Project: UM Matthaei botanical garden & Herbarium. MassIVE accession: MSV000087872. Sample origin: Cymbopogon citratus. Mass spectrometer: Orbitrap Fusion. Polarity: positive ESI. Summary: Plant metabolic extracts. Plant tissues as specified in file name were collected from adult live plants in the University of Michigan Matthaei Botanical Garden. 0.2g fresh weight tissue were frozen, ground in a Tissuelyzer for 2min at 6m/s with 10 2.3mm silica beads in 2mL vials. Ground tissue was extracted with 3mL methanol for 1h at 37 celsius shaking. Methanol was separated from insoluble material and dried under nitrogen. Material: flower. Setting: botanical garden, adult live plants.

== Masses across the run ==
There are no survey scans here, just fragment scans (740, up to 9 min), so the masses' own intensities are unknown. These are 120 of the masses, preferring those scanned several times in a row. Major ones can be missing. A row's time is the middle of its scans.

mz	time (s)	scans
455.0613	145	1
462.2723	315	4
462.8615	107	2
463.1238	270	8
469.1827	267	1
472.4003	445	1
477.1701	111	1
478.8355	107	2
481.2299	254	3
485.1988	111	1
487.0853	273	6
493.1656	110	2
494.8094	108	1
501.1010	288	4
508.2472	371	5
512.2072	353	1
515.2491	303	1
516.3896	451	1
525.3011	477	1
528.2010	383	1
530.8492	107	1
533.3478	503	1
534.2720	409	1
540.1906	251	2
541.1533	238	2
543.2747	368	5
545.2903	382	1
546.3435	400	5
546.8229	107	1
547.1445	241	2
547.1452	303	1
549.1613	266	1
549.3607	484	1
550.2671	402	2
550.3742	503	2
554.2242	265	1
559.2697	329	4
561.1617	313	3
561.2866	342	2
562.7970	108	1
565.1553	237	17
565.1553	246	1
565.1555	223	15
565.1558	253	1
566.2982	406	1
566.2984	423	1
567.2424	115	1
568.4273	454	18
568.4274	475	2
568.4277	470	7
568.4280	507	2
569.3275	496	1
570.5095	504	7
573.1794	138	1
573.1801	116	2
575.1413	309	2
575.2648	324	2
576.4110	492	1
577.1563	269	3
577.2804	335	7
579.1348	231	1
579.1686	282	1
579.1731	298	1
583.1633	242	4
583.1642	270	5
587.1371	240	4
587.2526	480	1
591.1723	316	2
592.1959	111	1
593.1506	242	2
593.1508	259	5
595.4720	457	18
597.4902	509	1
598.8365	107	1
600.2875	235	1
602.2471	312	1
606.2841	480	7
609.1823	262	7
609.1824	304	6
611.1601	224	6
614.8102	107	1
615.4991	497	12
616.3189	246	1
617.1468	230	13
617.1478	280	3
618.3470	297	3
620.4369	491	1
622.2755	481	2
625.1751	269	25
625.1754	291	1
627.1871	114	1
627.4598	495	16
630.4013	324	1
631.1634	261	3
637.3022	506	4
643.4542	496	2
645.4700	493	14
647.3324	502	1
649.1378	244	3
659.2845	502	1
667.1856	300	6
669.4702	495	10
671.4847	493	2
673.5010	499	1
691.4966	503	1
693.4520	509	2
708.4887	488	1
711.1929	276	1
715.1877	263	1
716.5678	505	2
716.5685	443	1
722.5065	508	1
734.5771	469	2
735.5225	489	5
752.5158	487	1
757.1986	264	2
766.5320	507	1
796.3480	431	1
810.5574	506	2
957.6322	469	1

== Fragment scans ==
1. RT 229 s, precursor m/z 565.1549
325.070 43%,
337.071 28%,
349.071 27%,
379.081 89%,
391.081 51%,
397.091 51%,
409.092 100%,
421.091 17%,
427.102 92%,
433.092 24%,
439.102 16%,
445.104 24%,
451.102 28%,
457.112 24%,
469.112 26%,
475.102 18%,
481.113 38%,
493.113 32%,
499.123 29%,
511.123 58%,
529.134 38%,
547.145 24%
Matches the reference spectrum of Isoschaftoside. Formula C26H28O14, ion [M+H]+, structure O=c1cc(-c2ccc(O)cc2)oc2c(C3OC(CO)C(O)C(O)C3O)c(O)c(C3OCC(O)C(O)C3O)c(O)c12. Ambiguous: Schaftoside (O=c1cc(-c2ccc(O)cc2)oc2c(C3OCC(O)C(O)C3O)c(O)c(C3OC(CO)C(O)C(O)C3O)c(O)c12) fits too. Belongs to Phenylpropanoids and polyketides > Flavonoids.
Peak assignments:
m/z 325.070 C18H13O6+
m/z 337.071 C19H13O6+
m/z 397.091 C21H17O8+ loss of C5H12O6
m/z 421.091 C23H17O8+
m/z 427.102 C22H19O9+ loss of C4H10O5
m/z 433.092 C24H17O8+
m/z 439.102 C23H19O9+
m/z 451.102 C24H19O9+
m/z 457.112 C23H21O10+ loss of C3H8O4
m/z 469.112 C24H21O10+
m/z 475.102 C26H19O9+
m/z 481.113 C25H21O10+
m/z 493.113 C26H21O10+
m/z 499.123 C25H23O11+
m/z 511.123 C26H23O11+ loss of 3 H2O
m/z 529.134 C26H25O12+ loss of 2 H2O

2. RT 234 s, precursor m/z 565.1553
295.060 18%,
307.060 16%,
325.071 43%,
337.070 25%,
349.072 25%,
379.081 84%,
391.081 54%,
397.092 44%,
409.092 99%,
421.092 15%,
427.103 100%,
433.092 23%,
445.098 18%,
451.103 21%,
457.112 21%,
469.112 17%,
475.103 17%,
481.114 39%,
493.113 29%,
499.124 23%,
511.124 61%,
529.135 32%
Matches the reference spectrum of Isoschaftoside. Formula C26H28O14, ion [M+H]+, structure O=c1cc(-c2ccc(O)cc2)oc2c(C3OC(CO)C(O)C(O)C3O)c(O)c(C3OCC(O)C(O)C3O)c(O)c12. Isomers are not excluded.
Peak assignments:
m/z 295.060 C17H11O5+
m/z 307.060 C18H11O5+
m/z 325.071 C18H13O6+
m/z 337.070 C19H13O6+
m/z 397.092 C21H17O8+ loss of C5H12O6
m/z 421.092 C23H17O8+
m/z 427.103 C22H19O9+ loss of C4H10O5
m/z 433.092 C24H17O8+
m/z 445.098 C18H21O13+ loss of C8H8O
m/z 451.103 C24H19O9+
m/z 457.112 C23H21O10+ loss of C3H8O4
m/z 469.112 C24H21O10+
m/z 475.103 C26H19O9+
m/z 481.114 C25H21O10+
m/z 493.113 C26H21O10+
m/z 499.124 C25H23O11+
m/z 511.124 C26H23O11+ loss of 3 H2O
m/z 529.135 C26H25O12+ loss of 2 H2O

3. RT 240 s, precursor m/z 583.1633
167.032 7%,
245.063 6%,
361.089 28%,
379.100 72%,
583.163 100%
[M+Na]+ of C24H32O15; a weak lead is COc1cc(C=CC(=O)OC2C(O)C(CO)OC2(CO)OC2OC(COC(C)=O)C(O)C(O)C2O)ccc1O or something close to it. Class: Cinnamic acids and derivatives.
Structure candidates for C24H32O15 [M+Na]+, most likely first:
0.18 COc1cc(C=CC(=O)OC2C(O)C(CO)OC2(CO)OC2OC(COC(C)=O)C(O)C(O)C2O)ccc1O
0.09 COc1cc(C=CC(=O)OCC2OC(CO)(OC3OC(COC(C)=O)C(O)C(O)C3O)C(O)C2O)ccc1O
0.06 COc1cc(C=CC(=O)OC2C(O)C(CO)OC2(CO)OC2OC(CO)C(O)C(O)C2OC(C)=O)ccc1O (in silico)
0.67 not listed
Peak assignments:
m/z 167.032 C6H8NaO4+
m/z 245.063 C8H14NaO7+
m/z 361.089 C16H18NaO8+
m/z 379.100 C16H20NaO9+
m/z 583.163 precursor

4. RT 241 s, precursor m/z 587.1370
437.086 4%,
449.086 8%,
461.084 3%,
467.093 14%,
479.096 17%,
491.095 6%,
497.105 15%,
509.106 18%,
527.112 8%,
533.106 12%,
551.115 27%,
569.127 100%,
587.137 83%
Comes out with scan 2, and together they fit one molecule, C26H28O14, as [M+H]+ there and [M+Na]+ here. From this scan alone: Tentative: Schaftoside (C26H28O14, [M+Na]+), O=c1cc(-c2ccc(O)cc2)oc2c(C3OCC(O)C(O)C3O)c(O)c(C3OC(CO)C(O)C(O)C3O)c(O)c12, or a close isomer. Could also be Isoschaftoside (O=c1cc(-c2ccc(O)cc2)oc2c(C3OC(CO)C(O)C(O)C3O)c(O)c(C3OCC(O)C(O)C3O)c(O)c12). Class: Flavonoids.
Peak assignments:
m/z 467.093 C22H20NaO10+ loss of C4H8O4
m/z 497.105 C23H22NaO11+ loss of C3H6O3
m/z 569.127 C26H26NaO13+ loss of H2O
m/z 587.137 precursor

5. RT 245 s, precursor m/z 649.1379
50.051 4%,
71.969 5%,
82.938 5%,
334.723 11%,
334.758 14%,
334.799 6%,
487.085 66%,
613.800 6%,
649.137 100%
[M+Na]+ of C27H30O17; a weak lead is Quercetin-3,4'-O-di-beta-glucoside, O=c1c(OC2OC(CO)C(O)C(O)C2O)c(-c2ccc(OC3OC(CO)C(O)C(O)C3O)c(O)c2)oc2cc(O)cc(O)c12 or something close to it.
Structure candidates for C27H30O17 [M+Na]+, most likely first:
0.16 Quercetin-3,4'-O-di-beta-glucoside, O=c1c(OC2OC(CO)C(O)C(O)C2O)c(-c2ccc(OC3OC(CO)C(O)C(O)C3O)c(O)c2)oc2cc(O)cc(O)c12
0.07 q-Gal-glu, O=c1c(OC2OC(CO)C(O)C(O)C2O)c(-c2ccc(O)c(O)c2)oc2cc(OC3OC(CO)C(O)C(O)C3O)cc(O)c12
0.04 Quercetin 7,4'-diglucoside, O=c1c(O)c(-c2ccc(OC3OC(CO)C(O)C(O)C3O)c(O)c2)oc2cc(OC3OC(CO)C(O)C(O)C3O)cc(O)c12
0.73 not listed
Peak assignments:
m/z 487.085 C21H20NaO12+ loss of C6H10O5
m/z 649.137 precursor

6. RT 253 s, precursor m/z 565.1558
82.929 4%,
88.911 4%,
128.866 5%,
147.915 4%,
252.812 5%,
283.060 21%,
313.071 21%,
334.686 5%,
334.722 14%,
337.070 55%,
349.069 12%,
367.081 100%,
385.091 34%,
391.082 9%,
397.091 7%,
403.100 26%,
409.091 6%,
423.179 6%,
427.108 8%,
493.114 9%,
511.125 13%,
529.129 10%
[M+H]+ of C26H28O14; a weak lead is O=c1cc(-c2ccc(O)cc2)oc2cc(OC3OC(CO)C(O)C(O)C3O)c(C3OCC(O)C(O)C3O)c(O)c12 or something close to it. Class: Flavonoids.
Peak assignments:
m/z 283.060 C16H11O5+
m/z 313.071 C17H13O6+
m/z 337.070 C19H13O6+
m/z 367.081 C20H15O7+ loss of C6H14O7
m/z 385.091 C20H17O8+ loss of C6H12O6
m/z 397.091 C21H17O8+ loss of C5H12O6
m/z 427.108 C15H23O14+ loss of C11H6
m/z 493.114 C26H21O10+
m/z 511.125 C26H23O11+ loss of 3 H2O

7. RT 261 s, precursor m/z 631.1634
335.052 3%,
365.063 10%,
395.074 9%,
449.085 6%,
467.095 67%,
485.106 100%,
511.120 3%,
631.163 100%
[M+Na]+ of C28H32O15; a weak lead is COc1cc(-c2cc(=O)c3c(O)c(C4OC(CO)C(O)C(O)C4OC4OC(C)C(O)C(O)C4O)c(O)cc3o2)ccc1O or something close to it. Class: Flavonoids.
Structure candidates for C28H32O15 [M+Na]+, most likely first:
0.10 COc1cc(-c2cc(=O)c3c(O)c(C4OC(CO)C(O)C(O)C4OC4OC(C)C(O)C(O)C4O)c(O)cc3o2)ccc1O
0.90 not listed
Peak assignments:
m/z 365.063 C18H14NaO7+
m/z 395.074 C19H16NaO8+
m/z 449.085 C22H18NaO9+ loss of C6H14O6
m/z 467.095 C22H20NaO10+ loss of C6H12O5
m/z 485.106 C22H22NaO11+ loss of C6H10O4
m/z 631.163 precursor

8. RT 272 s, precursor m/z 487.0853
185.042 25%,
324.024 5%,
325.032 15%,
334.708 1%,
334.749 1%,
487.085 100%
[M+Na]+ of C21H20O12; a weak lead is Hyperoside, O=c1c(OC2OC(CO)C(O)C(O)C2O)c(-c2ccc(O)c(O)c2)oc2cc(O)cc(O)c12 or something close to it. Class: Flavonoids.
Peak assignments:
m/z 185.042 C6H10NaO5+
m/z 324.024 C15H9NaO7+•
m/z 325.032 C15H10NaO7+ loss of C6H10O5
m/z 487.085 precursor

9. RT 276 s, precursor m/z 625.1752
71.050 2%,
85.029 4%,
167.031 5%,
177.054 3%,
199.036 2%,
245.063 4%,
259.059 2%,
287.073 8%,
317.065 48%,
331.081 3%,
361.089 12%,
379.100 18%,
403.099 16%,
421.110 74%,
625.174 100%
Ion C26H34NaO16+, likely [M+Na]+ of C26H34O16; structure open. Class: Cinnamic acids and derivatives.
Peak assignments:
m/z 85.029 C4H5O2+
m/z 167.031 C6H8NaO4+
m/z 177.054 C10H9O3+
m/z 245.063 C8H14NaO7+
m/z 287.073 C10H16NaO8+
m/z 317.065 C16H13O7+
m/z 361.089 C16H18NaO8+
m/z 379.100 C16H20NaO9+
m/z 403.099 C18H20NaO9+
m/z 421.110 C18H22NaO10+
m/z 625.174 precursor

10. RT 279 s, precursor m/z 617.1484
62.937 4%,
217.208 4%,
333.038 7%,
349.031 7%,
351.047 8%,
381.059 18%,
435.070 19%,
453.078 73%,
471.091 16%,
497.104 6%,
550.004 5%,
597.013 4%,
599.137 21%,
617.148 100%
[M+Na]+ of C27H30O15; probably 2''-O-rhamnosylisoorietin, CC1OC(OC2C(c3c(O)cc4oc(-c5ccc(O)c(O)c5)cc(=O)c4c3O)OC(CO)C(O)C2O)C(O)C(O)C1O or a near isomer.
Structure candidates for C27H30O15 [M+Na]+, most likely first:
0.10 2''-O-rhamnosylisoorietin, CC1OC(OC2C(c3c(O)cc4oc(-c5ccc(O)c(O)c5)cc(=O)c4c3O)OC(CO)C(O)C2O)C(O)C(O)C1O
0.05 Orientin 2''-O-rhamnoside, CC1OC(OC2C(c3c(O)cc(O)c4c(=O)cc(-c5ccc(O)c(O)c5)oc34)OC(CO)C(O)C2O)C(O)C(O)C1O
0.85 not listed
Peak assignments:
m/z 333.038 C17H10NaO6+
m/z 349.031 C17H10NaO7+
m/z 351.047 C17H12NaO7+
m/z 435.070 C21H16NaO9+ loss of C6H14O6
m/z 453.078 C21H18NaO10+ loss of C6H12O5
m/z 471.091 C21H20NaO11+ loss of C6H10O4
m/z 497.104 C23H22NaO11+ loss of C4H8O4
m/z 599.137 C27H28NaO14+ loss of H2O
m/z 617.148 precursor

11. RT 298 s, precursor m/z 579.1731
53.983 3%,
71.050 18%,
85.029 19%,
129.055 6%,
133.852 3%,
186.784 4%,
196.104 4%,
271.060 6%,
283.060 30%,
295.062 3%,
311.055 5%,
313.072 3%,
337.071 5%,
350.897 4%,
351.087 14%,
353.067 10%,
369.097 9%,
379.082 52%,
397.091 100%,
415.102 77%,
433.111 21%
[M+H]+ of C27H30O14; a weak lead is isovitexin 2''-O-rhamnoside, CC1OC(OC2C(c3c(O)cc4oc(-c5ccc(O)cc5)cc(=O)c4c3O)OC(CO)C(O)C2O)C(O)C(O)C1O or something close to it.
Peak assignments:
m/z 71.050 C4H7O+
m/z 85.029 C4H5O2+
m/z 129.055 C6H9O3+
m/z 271.060 C15H11O5+
m/z 283.060 C16H11O5+
m/z 311.055 C17H11O6+
m/z 337.071 C19H13O6+
m/z 351.087 C20H15O6+
m/z 353.067 C19H13O7+
m/z 369.097 C20H17O7+
m/z 397.091 C21H17O8+ loss of C6H14O6
m/z 415.102 C21H19O9+ loss of C6H12O5
m/z 433.111 C21H21O10+ loss of C6H10O4

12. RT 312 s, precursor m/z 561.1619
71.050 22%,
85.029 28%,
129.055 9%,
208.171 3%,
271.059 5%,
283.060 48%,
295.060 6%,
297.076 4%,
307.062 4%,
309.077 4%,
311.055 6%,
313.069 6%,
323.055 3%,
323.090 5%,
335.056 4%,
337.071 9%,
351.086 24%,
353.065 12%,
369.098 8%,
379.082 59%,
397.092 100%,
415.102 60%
[M+H]+ of C27H28O13; probably cassiaoccidentalin A, CC1OC(c2c(O)cc3oc(-c4ccc(O)cc4)cc(=O)c3c2O)C(OC2OC(C)C(O)C(O)C2O)C(=O)C1O or a near isomer. Class: Flavonoids.
Structure candidates for C27H28O13 [M+H]+, most likely first:
0.16 cassiaoccidentalin A, CC1OC(c2c(O)cc3oc(-c4ccc(O)cc4)cc(=O)c3c2O)C(OC2OC(C)C(O)C(O)C2O)C(=O)C1O
0.04 CC1OC(c2c(O)cc(O)c3c(=O)cc(-c4ccc(O)cc4)oc23)C(OC2OC(C)C(O)C(O)C2O)C(=O)C1O
0.80 not listed
Peak assignments:
m/z 71.050 C4H7O+
m/z 85.029 C4H5O2+
m/z 129.055 C6H9O3+
m/z 283.060 C16H11O5+
m/z 295.060 C17H11O5+
m/z 297.076 C17H13O5+
m/z 311.055 C17H11O6+
m/z 323.090 C19H15O5+
m/z 337.071 C19H13O6+
m/z 351.086 C20H15O6+
m/z 353.065 C19H13O7+
m/z 369.098 C20H17O7+ loss of C7H12O6
m/z 379.082 C21H15O7+ loss of C6H14O6
m/z 397.092 C21H17O8+ loss of C6H12O5
m/z 415.102 C21H19O9+ loss of C6H10O4

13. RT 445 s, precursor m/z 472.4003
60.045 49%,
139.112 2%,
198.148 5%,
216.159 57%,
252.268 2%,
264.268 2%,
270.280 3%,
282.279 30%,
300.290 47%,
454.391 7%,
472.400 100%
Tentatively the lipid Cer 27:1;O4 (C27H53NO5, [M+H]+).
Peak assignments:
m/z 60.045 C2H6NO+
m/z 198.148 C11H20NO2+
m/z 216.159 C11H22NO3+
m/z 270.280 C17H36NO+
m/z 282.279 C18H36NO+ loss of C9H18O4
m/z 300.290 C18H38NO2+ loss of C9H16O3
m/z 454.391 C27H52NO4+ loss of H2O
m/z 472.400 precursor

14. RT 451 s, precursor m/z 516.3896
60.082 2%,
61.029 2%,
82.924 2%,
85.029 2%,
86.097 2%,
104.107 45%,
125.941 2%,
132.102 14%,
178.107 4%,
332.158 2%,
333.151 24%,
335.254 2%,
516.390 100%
[M+H]+ of C28H53NO7; a weak lead is LDGCC 18:1, CCCCCCCCC=CCCCCCCCC(=O)OCC(O)COC(OCC[N+](C)(C)C)C(=O)[O-] or something close to it.
Peak assignments:
m/z 60.082 C3H10N+
m/z 61.029 C2H5O2+
m/z 85.029 C4H5O2+
m/z 86.097 C5H12N+
m/z 104.107 C5H14NO+
m/z 132.102 C6H14NO2+
m/z 178.107 C7H16NO4+
m/z 516.390 precursor

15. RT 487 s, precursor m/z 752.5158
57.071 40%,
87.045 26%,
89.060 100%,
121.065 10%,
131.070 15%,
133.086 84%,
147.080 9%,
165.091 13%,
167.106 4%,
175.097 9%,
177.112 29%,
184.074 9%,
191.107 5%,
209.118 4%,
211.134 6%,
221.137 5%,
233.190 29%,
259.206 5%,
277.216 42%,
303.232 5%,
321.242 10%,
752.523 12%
Likely CC(C)(C)CC(C)(C)c1ccc(OCCOCCOCCOCCOCCOCCOCCOCCOCCOCCOCCOCCO)cc1 (C38H70O13, [M+NH4]+). Class: Benzene and substituted derivatives.
Structure candidates for C38H70O13 [M+NH4]+, most likely first:
0.73 CC(C)(C)CC(C)(C)c1ccc(OCCOCCOCCOCCOCCOCCOCCOCCOCCOCCOCCOCCO)cc1
0.04 CCCCCCCCc1ccc(OCCOCCOCCOCCOCCOCCOCCOCCOCCOCCOCCOCCO)cc1
0.23 not listed
Peak assignments:
m/z 57.071 C4H9+ (*C(C)(C)C)
m/z 87.045 C4H7O2+
m/z 89.060 C4H9O2+ (*CCOCCO)
m/z 121.065 C8H9O+
m/z 131.070 C6H11O3+
m/z 133.086 C6H13O3+ (*CCOCCOCCO)
m/z 147.080 C10H11O+
m/z 165.091 C10H13O2+
m/z 167.106 C10H15O2+
m/z 175.097 C8H15O4+
m/z 177.112 C8H17O4+ (*CCOCCOCCOCCO)
m/z 191.107 C12H15O2+
m/z 209.118 C12H17O3+
m/z 211.134 C12H19O3+
m/z 233.190 C16H25O+ (*CCOc1ccc(C(C)(C)CC(C)(C)C)cc1)
m/z 259.206 C18H27O+
m/z 277.216 C18H29O2+ (*CCOCCOc1ccc(C(C)(C)CC(C)(C)C)cc1)
m/z 303.232 C20H31O2+
m/z 321.242 C20H33O3+ (*CCOCCOCCOc1ccc(C(C)(C)CC(C)(C)C)cc1)
m/z 752.523 precursor

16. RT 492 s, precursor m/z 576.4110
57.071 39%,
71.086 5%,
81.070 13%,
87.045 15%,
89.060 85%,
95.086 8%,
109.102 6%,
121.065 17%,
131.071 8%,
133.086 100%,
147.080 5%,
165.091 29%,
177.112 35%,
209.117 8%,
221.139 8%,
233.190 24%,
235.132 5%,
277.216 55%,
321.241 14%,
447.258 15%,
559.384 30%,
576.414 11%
Tentatively Anapoe-X-114, CC(C)(C)CC(C)(C)c1ccc(OCCOCCOCCOCCOCCOCCOCCOCCO)cc1 (C30H54O9, [M+NH4]+).
Structure candidates for C30H54O9 [M+NH4]+, most likely first:
0.53 Anapoe-X-114, CC(C)(C)CC(C)(C)c1ccc(OCCOCCOCCOCCOCCOCCOCCOCCO)cc1
0.11 CCCCCCCCc1ccc(OCCOCCOCCOCCOCCOCCOCCOCCO)cc1
0.36 not listed
Peak assignments:
m/z 57.071 C4H9+
m/z 71.086 C5H11+
m/z 81.070 C6H9+
m/z 87.045 C4H7O2+
m/z 89.060 C4H9O2+
m/z 95.086 C7H11+
m/z 109.102 C8H13+
m/z 121.065 C8H9O+
m/z 131.071 C6H11O3+
m/z 133.086 C6H13O3+
m/z 147.080 C10H11O+
m/z 165.091 C10H13O2+
m/z 177.112 C8H17O4+
m/z 209.117 C12H17O3+
m/z 221.139 C10H21O5+
m/z 233.190 C16H25O+
m/z 277.216 C18H29O2+
m/z 447.258 C22H39O9+ loss of C8H19N
m/z 559.384 C30H55O9+ loss of NH3
m/z 576.414 precursor

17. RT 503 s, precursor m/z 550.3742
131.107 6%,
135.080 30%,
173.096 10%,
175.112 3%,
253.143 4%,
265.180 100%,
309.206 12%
Tentatively CCCCOCCOCC(O)COc1ccc(C(C)(C)c2ccc(OCC(O)COCCCC)cc2)cc1 (C31H48O7, [M+NH4]+). Class: Benzene and substituted derivatives.
Structure candidates for C31H48O7 [M+NH4]+, most likely first:
0.65 CCCCOCCOCC(O)COc1ccc(C(C)(C)c2ccc(OCC(O)COCCCC)cc2)cc1
0.03 CC(C)COCCOCC(O)COc1ccc(C(C)(C)c2ccc(OCC(O)COCC(C)C)cc2)cc1 (in silico)
0.32 not listed
Peak assignments:
m/z 131.107 C7H15O2+
m/z 135.080 C9H11O+
m/z 173.096 C12H13O+
m/z 253.143 C14H21O4+
m/z 265.180 C16H25O3+
m/z 309.206 C18H29O4+

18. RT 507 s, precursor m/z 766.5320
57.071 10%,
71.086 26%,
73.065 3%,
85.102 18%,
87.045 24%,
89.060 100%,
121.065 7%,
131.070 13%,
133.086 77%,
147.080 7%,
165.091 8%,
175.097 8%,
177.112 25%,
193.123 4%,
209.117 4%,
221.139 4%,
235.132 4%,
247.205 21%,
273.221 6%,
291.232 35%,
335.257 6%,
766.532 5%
[M+NH4]+ of C39H72O13; a weak lead is CCCCCCCCCc1ccc(OCCOCCOCCOCCOCCOCCOCCOCCOCCOCCOCCOCCO)cc1 or something close to it.
Structure candidates for C39H72O13 [M+NH4]+, most likely first:
0.33 CCCCCCCCCc1ccc(OCCOCCOCCOCCOCCOCCOCCOCCOCCOCCOCCOCCO)cc1
0.04 CCCCCCC(C)(C)c1ccc(OCCOCCOCCOCCOCCOCCOCCOCCOCCOCCOCCOCCO)cc1
0.63 not listed
Peak assignments:
m/z 57.071 C4H9+
m/z 71.086 C5H11+
m/z 85.102 C6H13+
m/z 87.045 C4H7O2+
m/z 89.060 C4H9O2+
m/z 121.065 C8H9O+
m/z 131.070 C6H11O3+
m/z 133.086 C6H13O3+
m/z 147.080 C10H11O+
m/z 165.091 C10H13O2+
m/z 175.097 C8H15O4+
m/z 177.112 C8H17O4+
m/z 209.117 C12H17O3+
m/z 221.139 C10H21O5+
m/z 247.205 C17H27O+
m/z 273.221 C19H29O+
m/z 291.232 C19H31O2+
m/z 335.257 C21H35O3+
m/z 766.532 precursor

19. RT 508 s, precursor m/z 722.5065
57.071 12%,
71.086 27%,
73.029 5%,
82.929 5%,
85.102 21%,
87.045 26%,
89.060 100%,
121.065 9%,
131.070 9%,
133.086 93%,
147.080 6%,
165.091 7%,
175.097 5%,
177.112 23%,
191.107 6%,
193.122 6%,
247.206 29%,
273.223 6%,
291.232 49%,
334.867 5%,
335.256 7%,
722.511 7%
[M+NH4]+ of C37H68O12; a weak lead is CCCCCCCCCc1ccc(OCCOCCOCCOCCOCCOCCOCCOCCOCCOCCOCCO)cc1 or something close to it. Class: Phenol ethers.
Structure candidates for C37H68O12 [M+NH4]+, most likely first:
0.37 CCCCCCCCCc1ccc(OCCOCCOCCOCCOCCOCCOCCOCCOCCOCCOCCO)cc1
0.11 CCCCCCC(C)(C)c1ccc(OCCOCCOCCOCCOCCOCCOCCOCCOCCOCCOCCO)cc1
0.06 CCC(C)CCC(CC)c1ccc(OCCOCCOCCOCCOCCOCCOCCOCCOCCOCCOCCO)cc1
0.46 not listed
Peak assignments:
m/z 57.071 C4H9+
m/z 71.086 C5H11+
m/z 73.029 C3H5O2+
m/z 85.102 C6H13+
m/z 87.045 C4H7O2+
m/z 89.060 C4H9O2+
m/z 121.065 C8H9O+
m/z 131.070 C6H11O3+
m/z 133.086 C6H13O3+
m/z 147.080 C10H11O+
m/z 165.091 C10H13O2+
m/z 175.097 C8H15O4+
m/z 177.112 C8H17O4+
m/z 191.107 C12H15O2+
m/z 193.122 C12H17O2+
m/z 247.206 C17H27O+
m/z 291.232 C19H31O2+
m/z 722.511 precursor

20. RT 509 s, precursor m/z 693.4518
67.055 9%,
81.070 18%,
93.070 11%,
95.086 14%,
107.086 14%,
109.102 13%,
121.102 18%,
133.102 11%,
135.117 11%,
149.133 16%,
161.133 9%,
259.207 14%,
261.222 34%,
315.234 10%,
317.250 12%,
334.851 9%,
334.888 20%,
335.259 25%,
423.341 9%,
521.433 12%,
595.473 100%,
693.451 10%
Tentatively the lipid PA 36:6 (C39H65O8P, [M+H]+). A better scan would help confirm this.
Peak assignments:
m/z 67.055 C5H7+
m/z 81.070 C6H9+
m/z 93.070 C7H9+
m/z 95.086 C7H11+
m/z 107.086 C8H11+
m/z 109.102 C8H13+
m/z 121.102 C9H13+
m/z 133.102 C10H13+
m/z 135.117 C10H15+
m/z 149.133 C11H17+
m/z 161.133 C12H17+
m/z 259.207 C18H27O+
m/z 261.222 C18H29O+
m/z 315.234 C21H31O2+
m/z 335.259 C21H35O3+
m/z 595.473 C39H63O4+ loss of H3PO4
m/z 693.451 precursor

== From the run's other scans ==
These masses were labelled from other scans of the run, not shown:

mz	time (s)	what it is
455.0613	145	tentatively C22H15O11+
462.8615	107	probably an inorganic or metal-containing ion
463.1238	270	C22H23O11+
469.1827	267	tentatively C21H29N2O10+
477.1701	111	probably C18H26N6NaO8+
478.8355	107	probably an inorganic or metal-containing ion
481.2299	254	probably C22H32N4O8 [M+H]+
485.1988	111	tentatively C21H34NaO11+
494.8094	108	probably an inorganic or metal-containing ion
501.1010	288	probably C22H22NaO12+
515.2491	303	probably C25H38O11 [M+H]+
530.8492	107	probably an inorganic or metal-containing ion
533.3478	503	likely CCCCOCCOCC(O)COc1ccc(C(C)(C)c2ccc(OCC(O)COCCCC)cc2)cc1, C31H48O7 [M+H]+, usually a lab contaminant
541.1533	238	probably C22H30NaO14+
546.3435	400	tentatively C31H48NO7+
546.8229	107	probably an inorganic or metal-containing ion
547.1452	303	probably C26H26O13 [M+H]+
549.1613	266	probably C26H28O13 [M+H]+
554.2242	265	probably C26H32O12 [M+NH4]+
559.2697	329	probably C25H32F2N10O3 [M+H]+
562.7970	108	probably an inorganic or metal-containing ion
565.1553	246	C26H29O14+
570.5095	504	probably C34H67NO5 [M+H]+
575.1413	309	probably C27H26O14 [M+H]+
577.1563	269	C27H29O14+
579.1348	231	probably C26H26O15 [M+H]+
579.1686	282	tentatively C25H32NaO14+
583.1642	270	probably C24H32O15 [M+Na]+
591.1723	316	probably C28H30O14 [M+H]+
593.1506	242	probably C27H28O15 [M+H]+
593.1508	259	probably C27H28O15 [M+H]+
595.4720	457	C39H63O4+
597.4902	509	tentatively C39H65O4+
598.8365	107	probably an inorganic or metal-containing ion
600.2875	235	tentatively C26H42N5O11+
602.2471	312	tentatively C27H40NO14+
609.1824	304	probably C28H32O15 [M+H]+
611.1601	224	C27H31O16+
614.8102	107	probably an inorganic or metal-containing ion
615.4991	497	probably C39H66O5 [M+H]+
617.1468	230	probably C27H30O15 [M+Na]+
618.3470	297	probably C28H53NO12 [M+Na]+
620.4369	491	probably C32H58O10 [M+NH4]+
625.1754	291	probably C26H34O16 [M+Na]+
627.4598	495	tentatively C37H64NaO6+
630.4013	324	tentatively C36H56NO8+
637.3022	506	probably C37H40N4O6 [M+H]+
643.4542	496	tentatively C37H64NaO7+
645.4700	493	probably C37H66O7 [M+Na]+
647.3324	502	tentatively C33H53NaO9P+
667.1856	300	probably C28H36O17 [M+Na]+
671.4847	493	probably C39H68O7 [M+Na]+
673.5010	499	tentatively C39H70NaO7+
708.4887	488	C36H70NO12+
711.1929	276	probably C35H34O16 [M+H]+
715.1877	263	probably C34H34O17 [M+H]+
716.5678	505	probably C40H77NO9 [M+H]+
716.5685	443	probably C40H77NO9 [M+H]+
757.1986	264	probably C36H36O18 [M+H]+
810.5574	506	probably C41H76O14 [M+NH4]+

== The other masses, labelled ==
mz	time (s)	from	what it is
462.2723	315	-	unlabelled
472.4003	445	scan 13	tentatively Cer 27:1;O4, C27H53NO5 [M+H]+
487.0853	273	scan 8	tentatively Hyperoside or an isomer, C21H20O12 [M+Na]+
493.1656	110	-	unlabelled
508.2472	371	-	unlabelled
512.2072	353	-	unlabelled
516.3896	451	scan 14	tentatively LDGCC 18:1 or an isomer, C28H53NO7 [M+H]+
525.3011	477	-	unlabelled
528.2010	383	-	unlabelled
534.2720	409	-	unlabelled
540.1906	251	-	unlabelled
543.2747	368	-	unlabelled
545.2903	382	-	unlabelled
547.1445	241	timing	probably [M+H-H2O]+ of the molecule that gives 565.1553 (putatively Isoschaftoside)
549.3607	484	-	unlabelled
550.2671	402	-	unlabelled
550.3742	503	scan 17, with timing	probably [M+NH4]+ of the molecule that gives 533.3478 (C31H48O7), usually a lab contaminant
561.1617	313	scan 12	likely cassiaoccidentalin A or an isomer, C27H28O13 [M+H]+
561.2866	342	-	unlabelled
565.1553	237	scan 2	putatively Isoschaftoside, C26H28O14 [M+H]+
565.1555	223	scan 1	putatively Isoschaftoside or an isomer, C26H28O14 [M+H]+
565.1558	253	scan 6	tentatively O=c1cc(-c2ccc(O)cc2)oc2cc(OC3OC(CO)C(O)C(O)C3O)c(C3OCC(O)C(O)C3O)c(O)c12 or an isomer, C26H28O14 [M+H]+
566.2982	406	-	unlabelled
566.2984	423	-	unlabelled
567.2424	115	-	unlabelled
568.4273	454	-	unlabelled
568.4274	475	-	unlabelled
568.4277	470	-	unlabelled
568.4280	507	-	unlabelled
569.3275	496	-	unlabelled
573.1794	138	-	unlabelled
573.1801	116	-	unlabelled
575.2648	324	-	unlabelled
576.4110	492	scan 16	tentatively Anapoe-X-114, C30H54O9 [M+NH4]+, usually a lab contaminant
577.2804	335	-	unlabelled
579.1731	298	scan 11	tentatively isovitexin 2''-O-rhamnoside or an isomer, C27H30O14 [M+H]+
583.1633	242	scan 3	tentatively COc1cc(C=CC(=O)OC2C(O)C(CO)OC2(CO)OC2OC(COC(C)=O)C(O)C(O)C2O)ccc1O or an isomer, C24H32O15 [M+Na]+
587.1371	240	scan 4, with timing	tentatively Schaftoside or an isomer, C26H28O14 [M+Na]+, though it may just be [M+Na]+ of the molecule that gives 565.1553 (putatively Isoschaftoside)
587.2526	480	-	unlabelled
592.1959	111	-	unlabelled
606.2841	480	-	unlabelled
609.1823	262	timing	probably [M+H]+ of the molecule that gives 631.1634 (C28H32O15)
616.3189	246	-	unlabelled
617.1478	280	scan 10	likely 2''-O-rhamnosylisoorietin or an isomer, C27H30O15 [M+Na]+
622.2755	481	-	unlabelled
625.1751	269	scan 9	probably C26H34O16 [M+Na]+
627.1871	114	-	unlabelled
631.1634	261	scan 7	tentatively COc1cc(-c2cc(=O)c3c(O)c(C4OC(CO)C(O)C(O)C4OC4OC(C)C(O)C(O)C4O)c(O)cc3o2)ccc1O or an isomer, C28H32O15 [M+Na]+
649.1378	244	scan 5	tentatively Quercetin-3,4'-O-di-beta-glucoside or an isomer, C27H30O17 [M+Na]+
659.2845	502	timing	probably [M+Na]+ of the molecule that gives 637.3022 (C37H40N4O6)
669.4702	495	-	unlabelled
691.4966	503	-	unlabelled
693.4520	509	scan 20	tentatively PA 36:6, C39H65O8P [M+H]+
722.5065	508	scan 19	tentatively CCCCCCCCCc1ccc(OCCOCCOCCOCCOCCOCCOCCOCCOCCOCCOCCO)cc1 or an isomer, C37H68O12 [M+NH4]+, usually a lab contaminant
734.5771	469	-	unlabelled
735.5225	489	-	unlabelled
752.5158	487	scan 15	likely CC(C)(C)CC(C)(C)c1ccc(OCCOCCOCCOCCOCCOCCOCCOCCOCCOCCOCCOCCO)cc1, C38H70O13 [M+NH4]+, usually a lab contaminant
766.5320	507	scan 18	tentatively CCCCCCCCCc1ccc(OCCOCCOCCOCCOCCOCCOCCOCCOCCOCCOCCOCCO)cc1 or an isomer, C39H72O13 [M+NH4]+, usually a lab contaminant
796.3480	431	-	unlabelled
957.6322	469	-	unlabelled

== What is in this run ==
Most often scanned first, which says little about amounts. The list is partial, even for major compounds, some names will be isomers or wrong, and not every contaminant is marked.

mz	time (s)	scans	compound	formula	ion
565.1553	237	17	putatively Isoschaftoside	C26H28O14	[M+H]+
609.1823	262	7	tentatively COc1cc(-c2cc(=O)c3c(O)c(C4OC(CO)C(O)C(O)C4OC4OC(C)C(O)C(O)C4O)c(O)cc3o2)ccc1O or an isomer	C28H32O15	probably [M+H]+
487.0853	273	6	tentatively Hyperoside or an isomer	C21H20O12	[M+Na]+
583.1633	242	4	tentatively COc1cc(C=CC(=O)OC2C(O)C(CO)OC2(CO)OC2OC(COC(C)=O)C(O)C(O)C2O)ccc1O or an isomer	C24H32O15	[M+Na]+
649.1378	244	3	tentatively Quercetin-3,4'-O-di-beta-glucoside or an isomer	C27H30O17	[M+Na]+
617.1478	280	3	likely 2''-O-rhamnosylisoorietin or an isomer	C27H30O15	[M+Na]+
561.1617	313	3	likely cassiaoccidentalin A or an isomer	C27H28O13	[M+H]+
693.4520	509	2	tentatively PA 36:6	C39H65O8P	[M+H]+
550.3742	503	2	likely CCCCOCCOCC(O)COc1ccc(C(C)(C)c2ccc(OCC(O)COCCCC)cc2)cc1, usually a lab contaminant	C31H48O7	probably [M+NH4]+
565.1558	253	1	tentatively O=c1cc(-c2ccc(O)cc2)oc2cc(OC3OC(CO)C(O)C(O)C3O)c(C3OCC(O)C(O)C3O)c(O)c12 or an isomer	C26H28O14	[M+H]+
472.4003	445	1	tentatively Cer 27:1;O4	C27H53NO5	[M+H]+
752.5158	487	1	likely CC(C)(C)CC(C)(C)c1ccc(OCCOCCOCCOCCOCCOCCOCCOCCOCCOCCOCCOCCO)cc1, usually a lab contaminant	C38H70O13	[M+NH4]+
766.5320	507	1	tentatively CCCCCCCCCc1ccc(OCCOCCOCCOCCOCCOCCOCCOCCOCCOCCOCCOCCO)cc1 or an isomer, usually a lab contaminant	C39H72O13	[M+NH4]+
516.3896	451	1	tentatively LDGCC 18:1 or an isomer	C28H53NO7	[M+H]+
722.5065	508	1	tentatively CCCCCCCCCc1ccc(OCCOCCOCCOCCOCCOCCOCCOCCOCCOCCOCCO)cc1 or an isomer, usually a lab contaminant	C37H68O12	[M+NH4]+
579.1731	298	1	tentatively isovitexin 2''-O-rhamnoside or an isomer	C27H30O14	[M+H]+
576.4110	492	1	tentatively Anapoe-X-114, usually a lab contaminant	C30H54O9	[M+NH4]+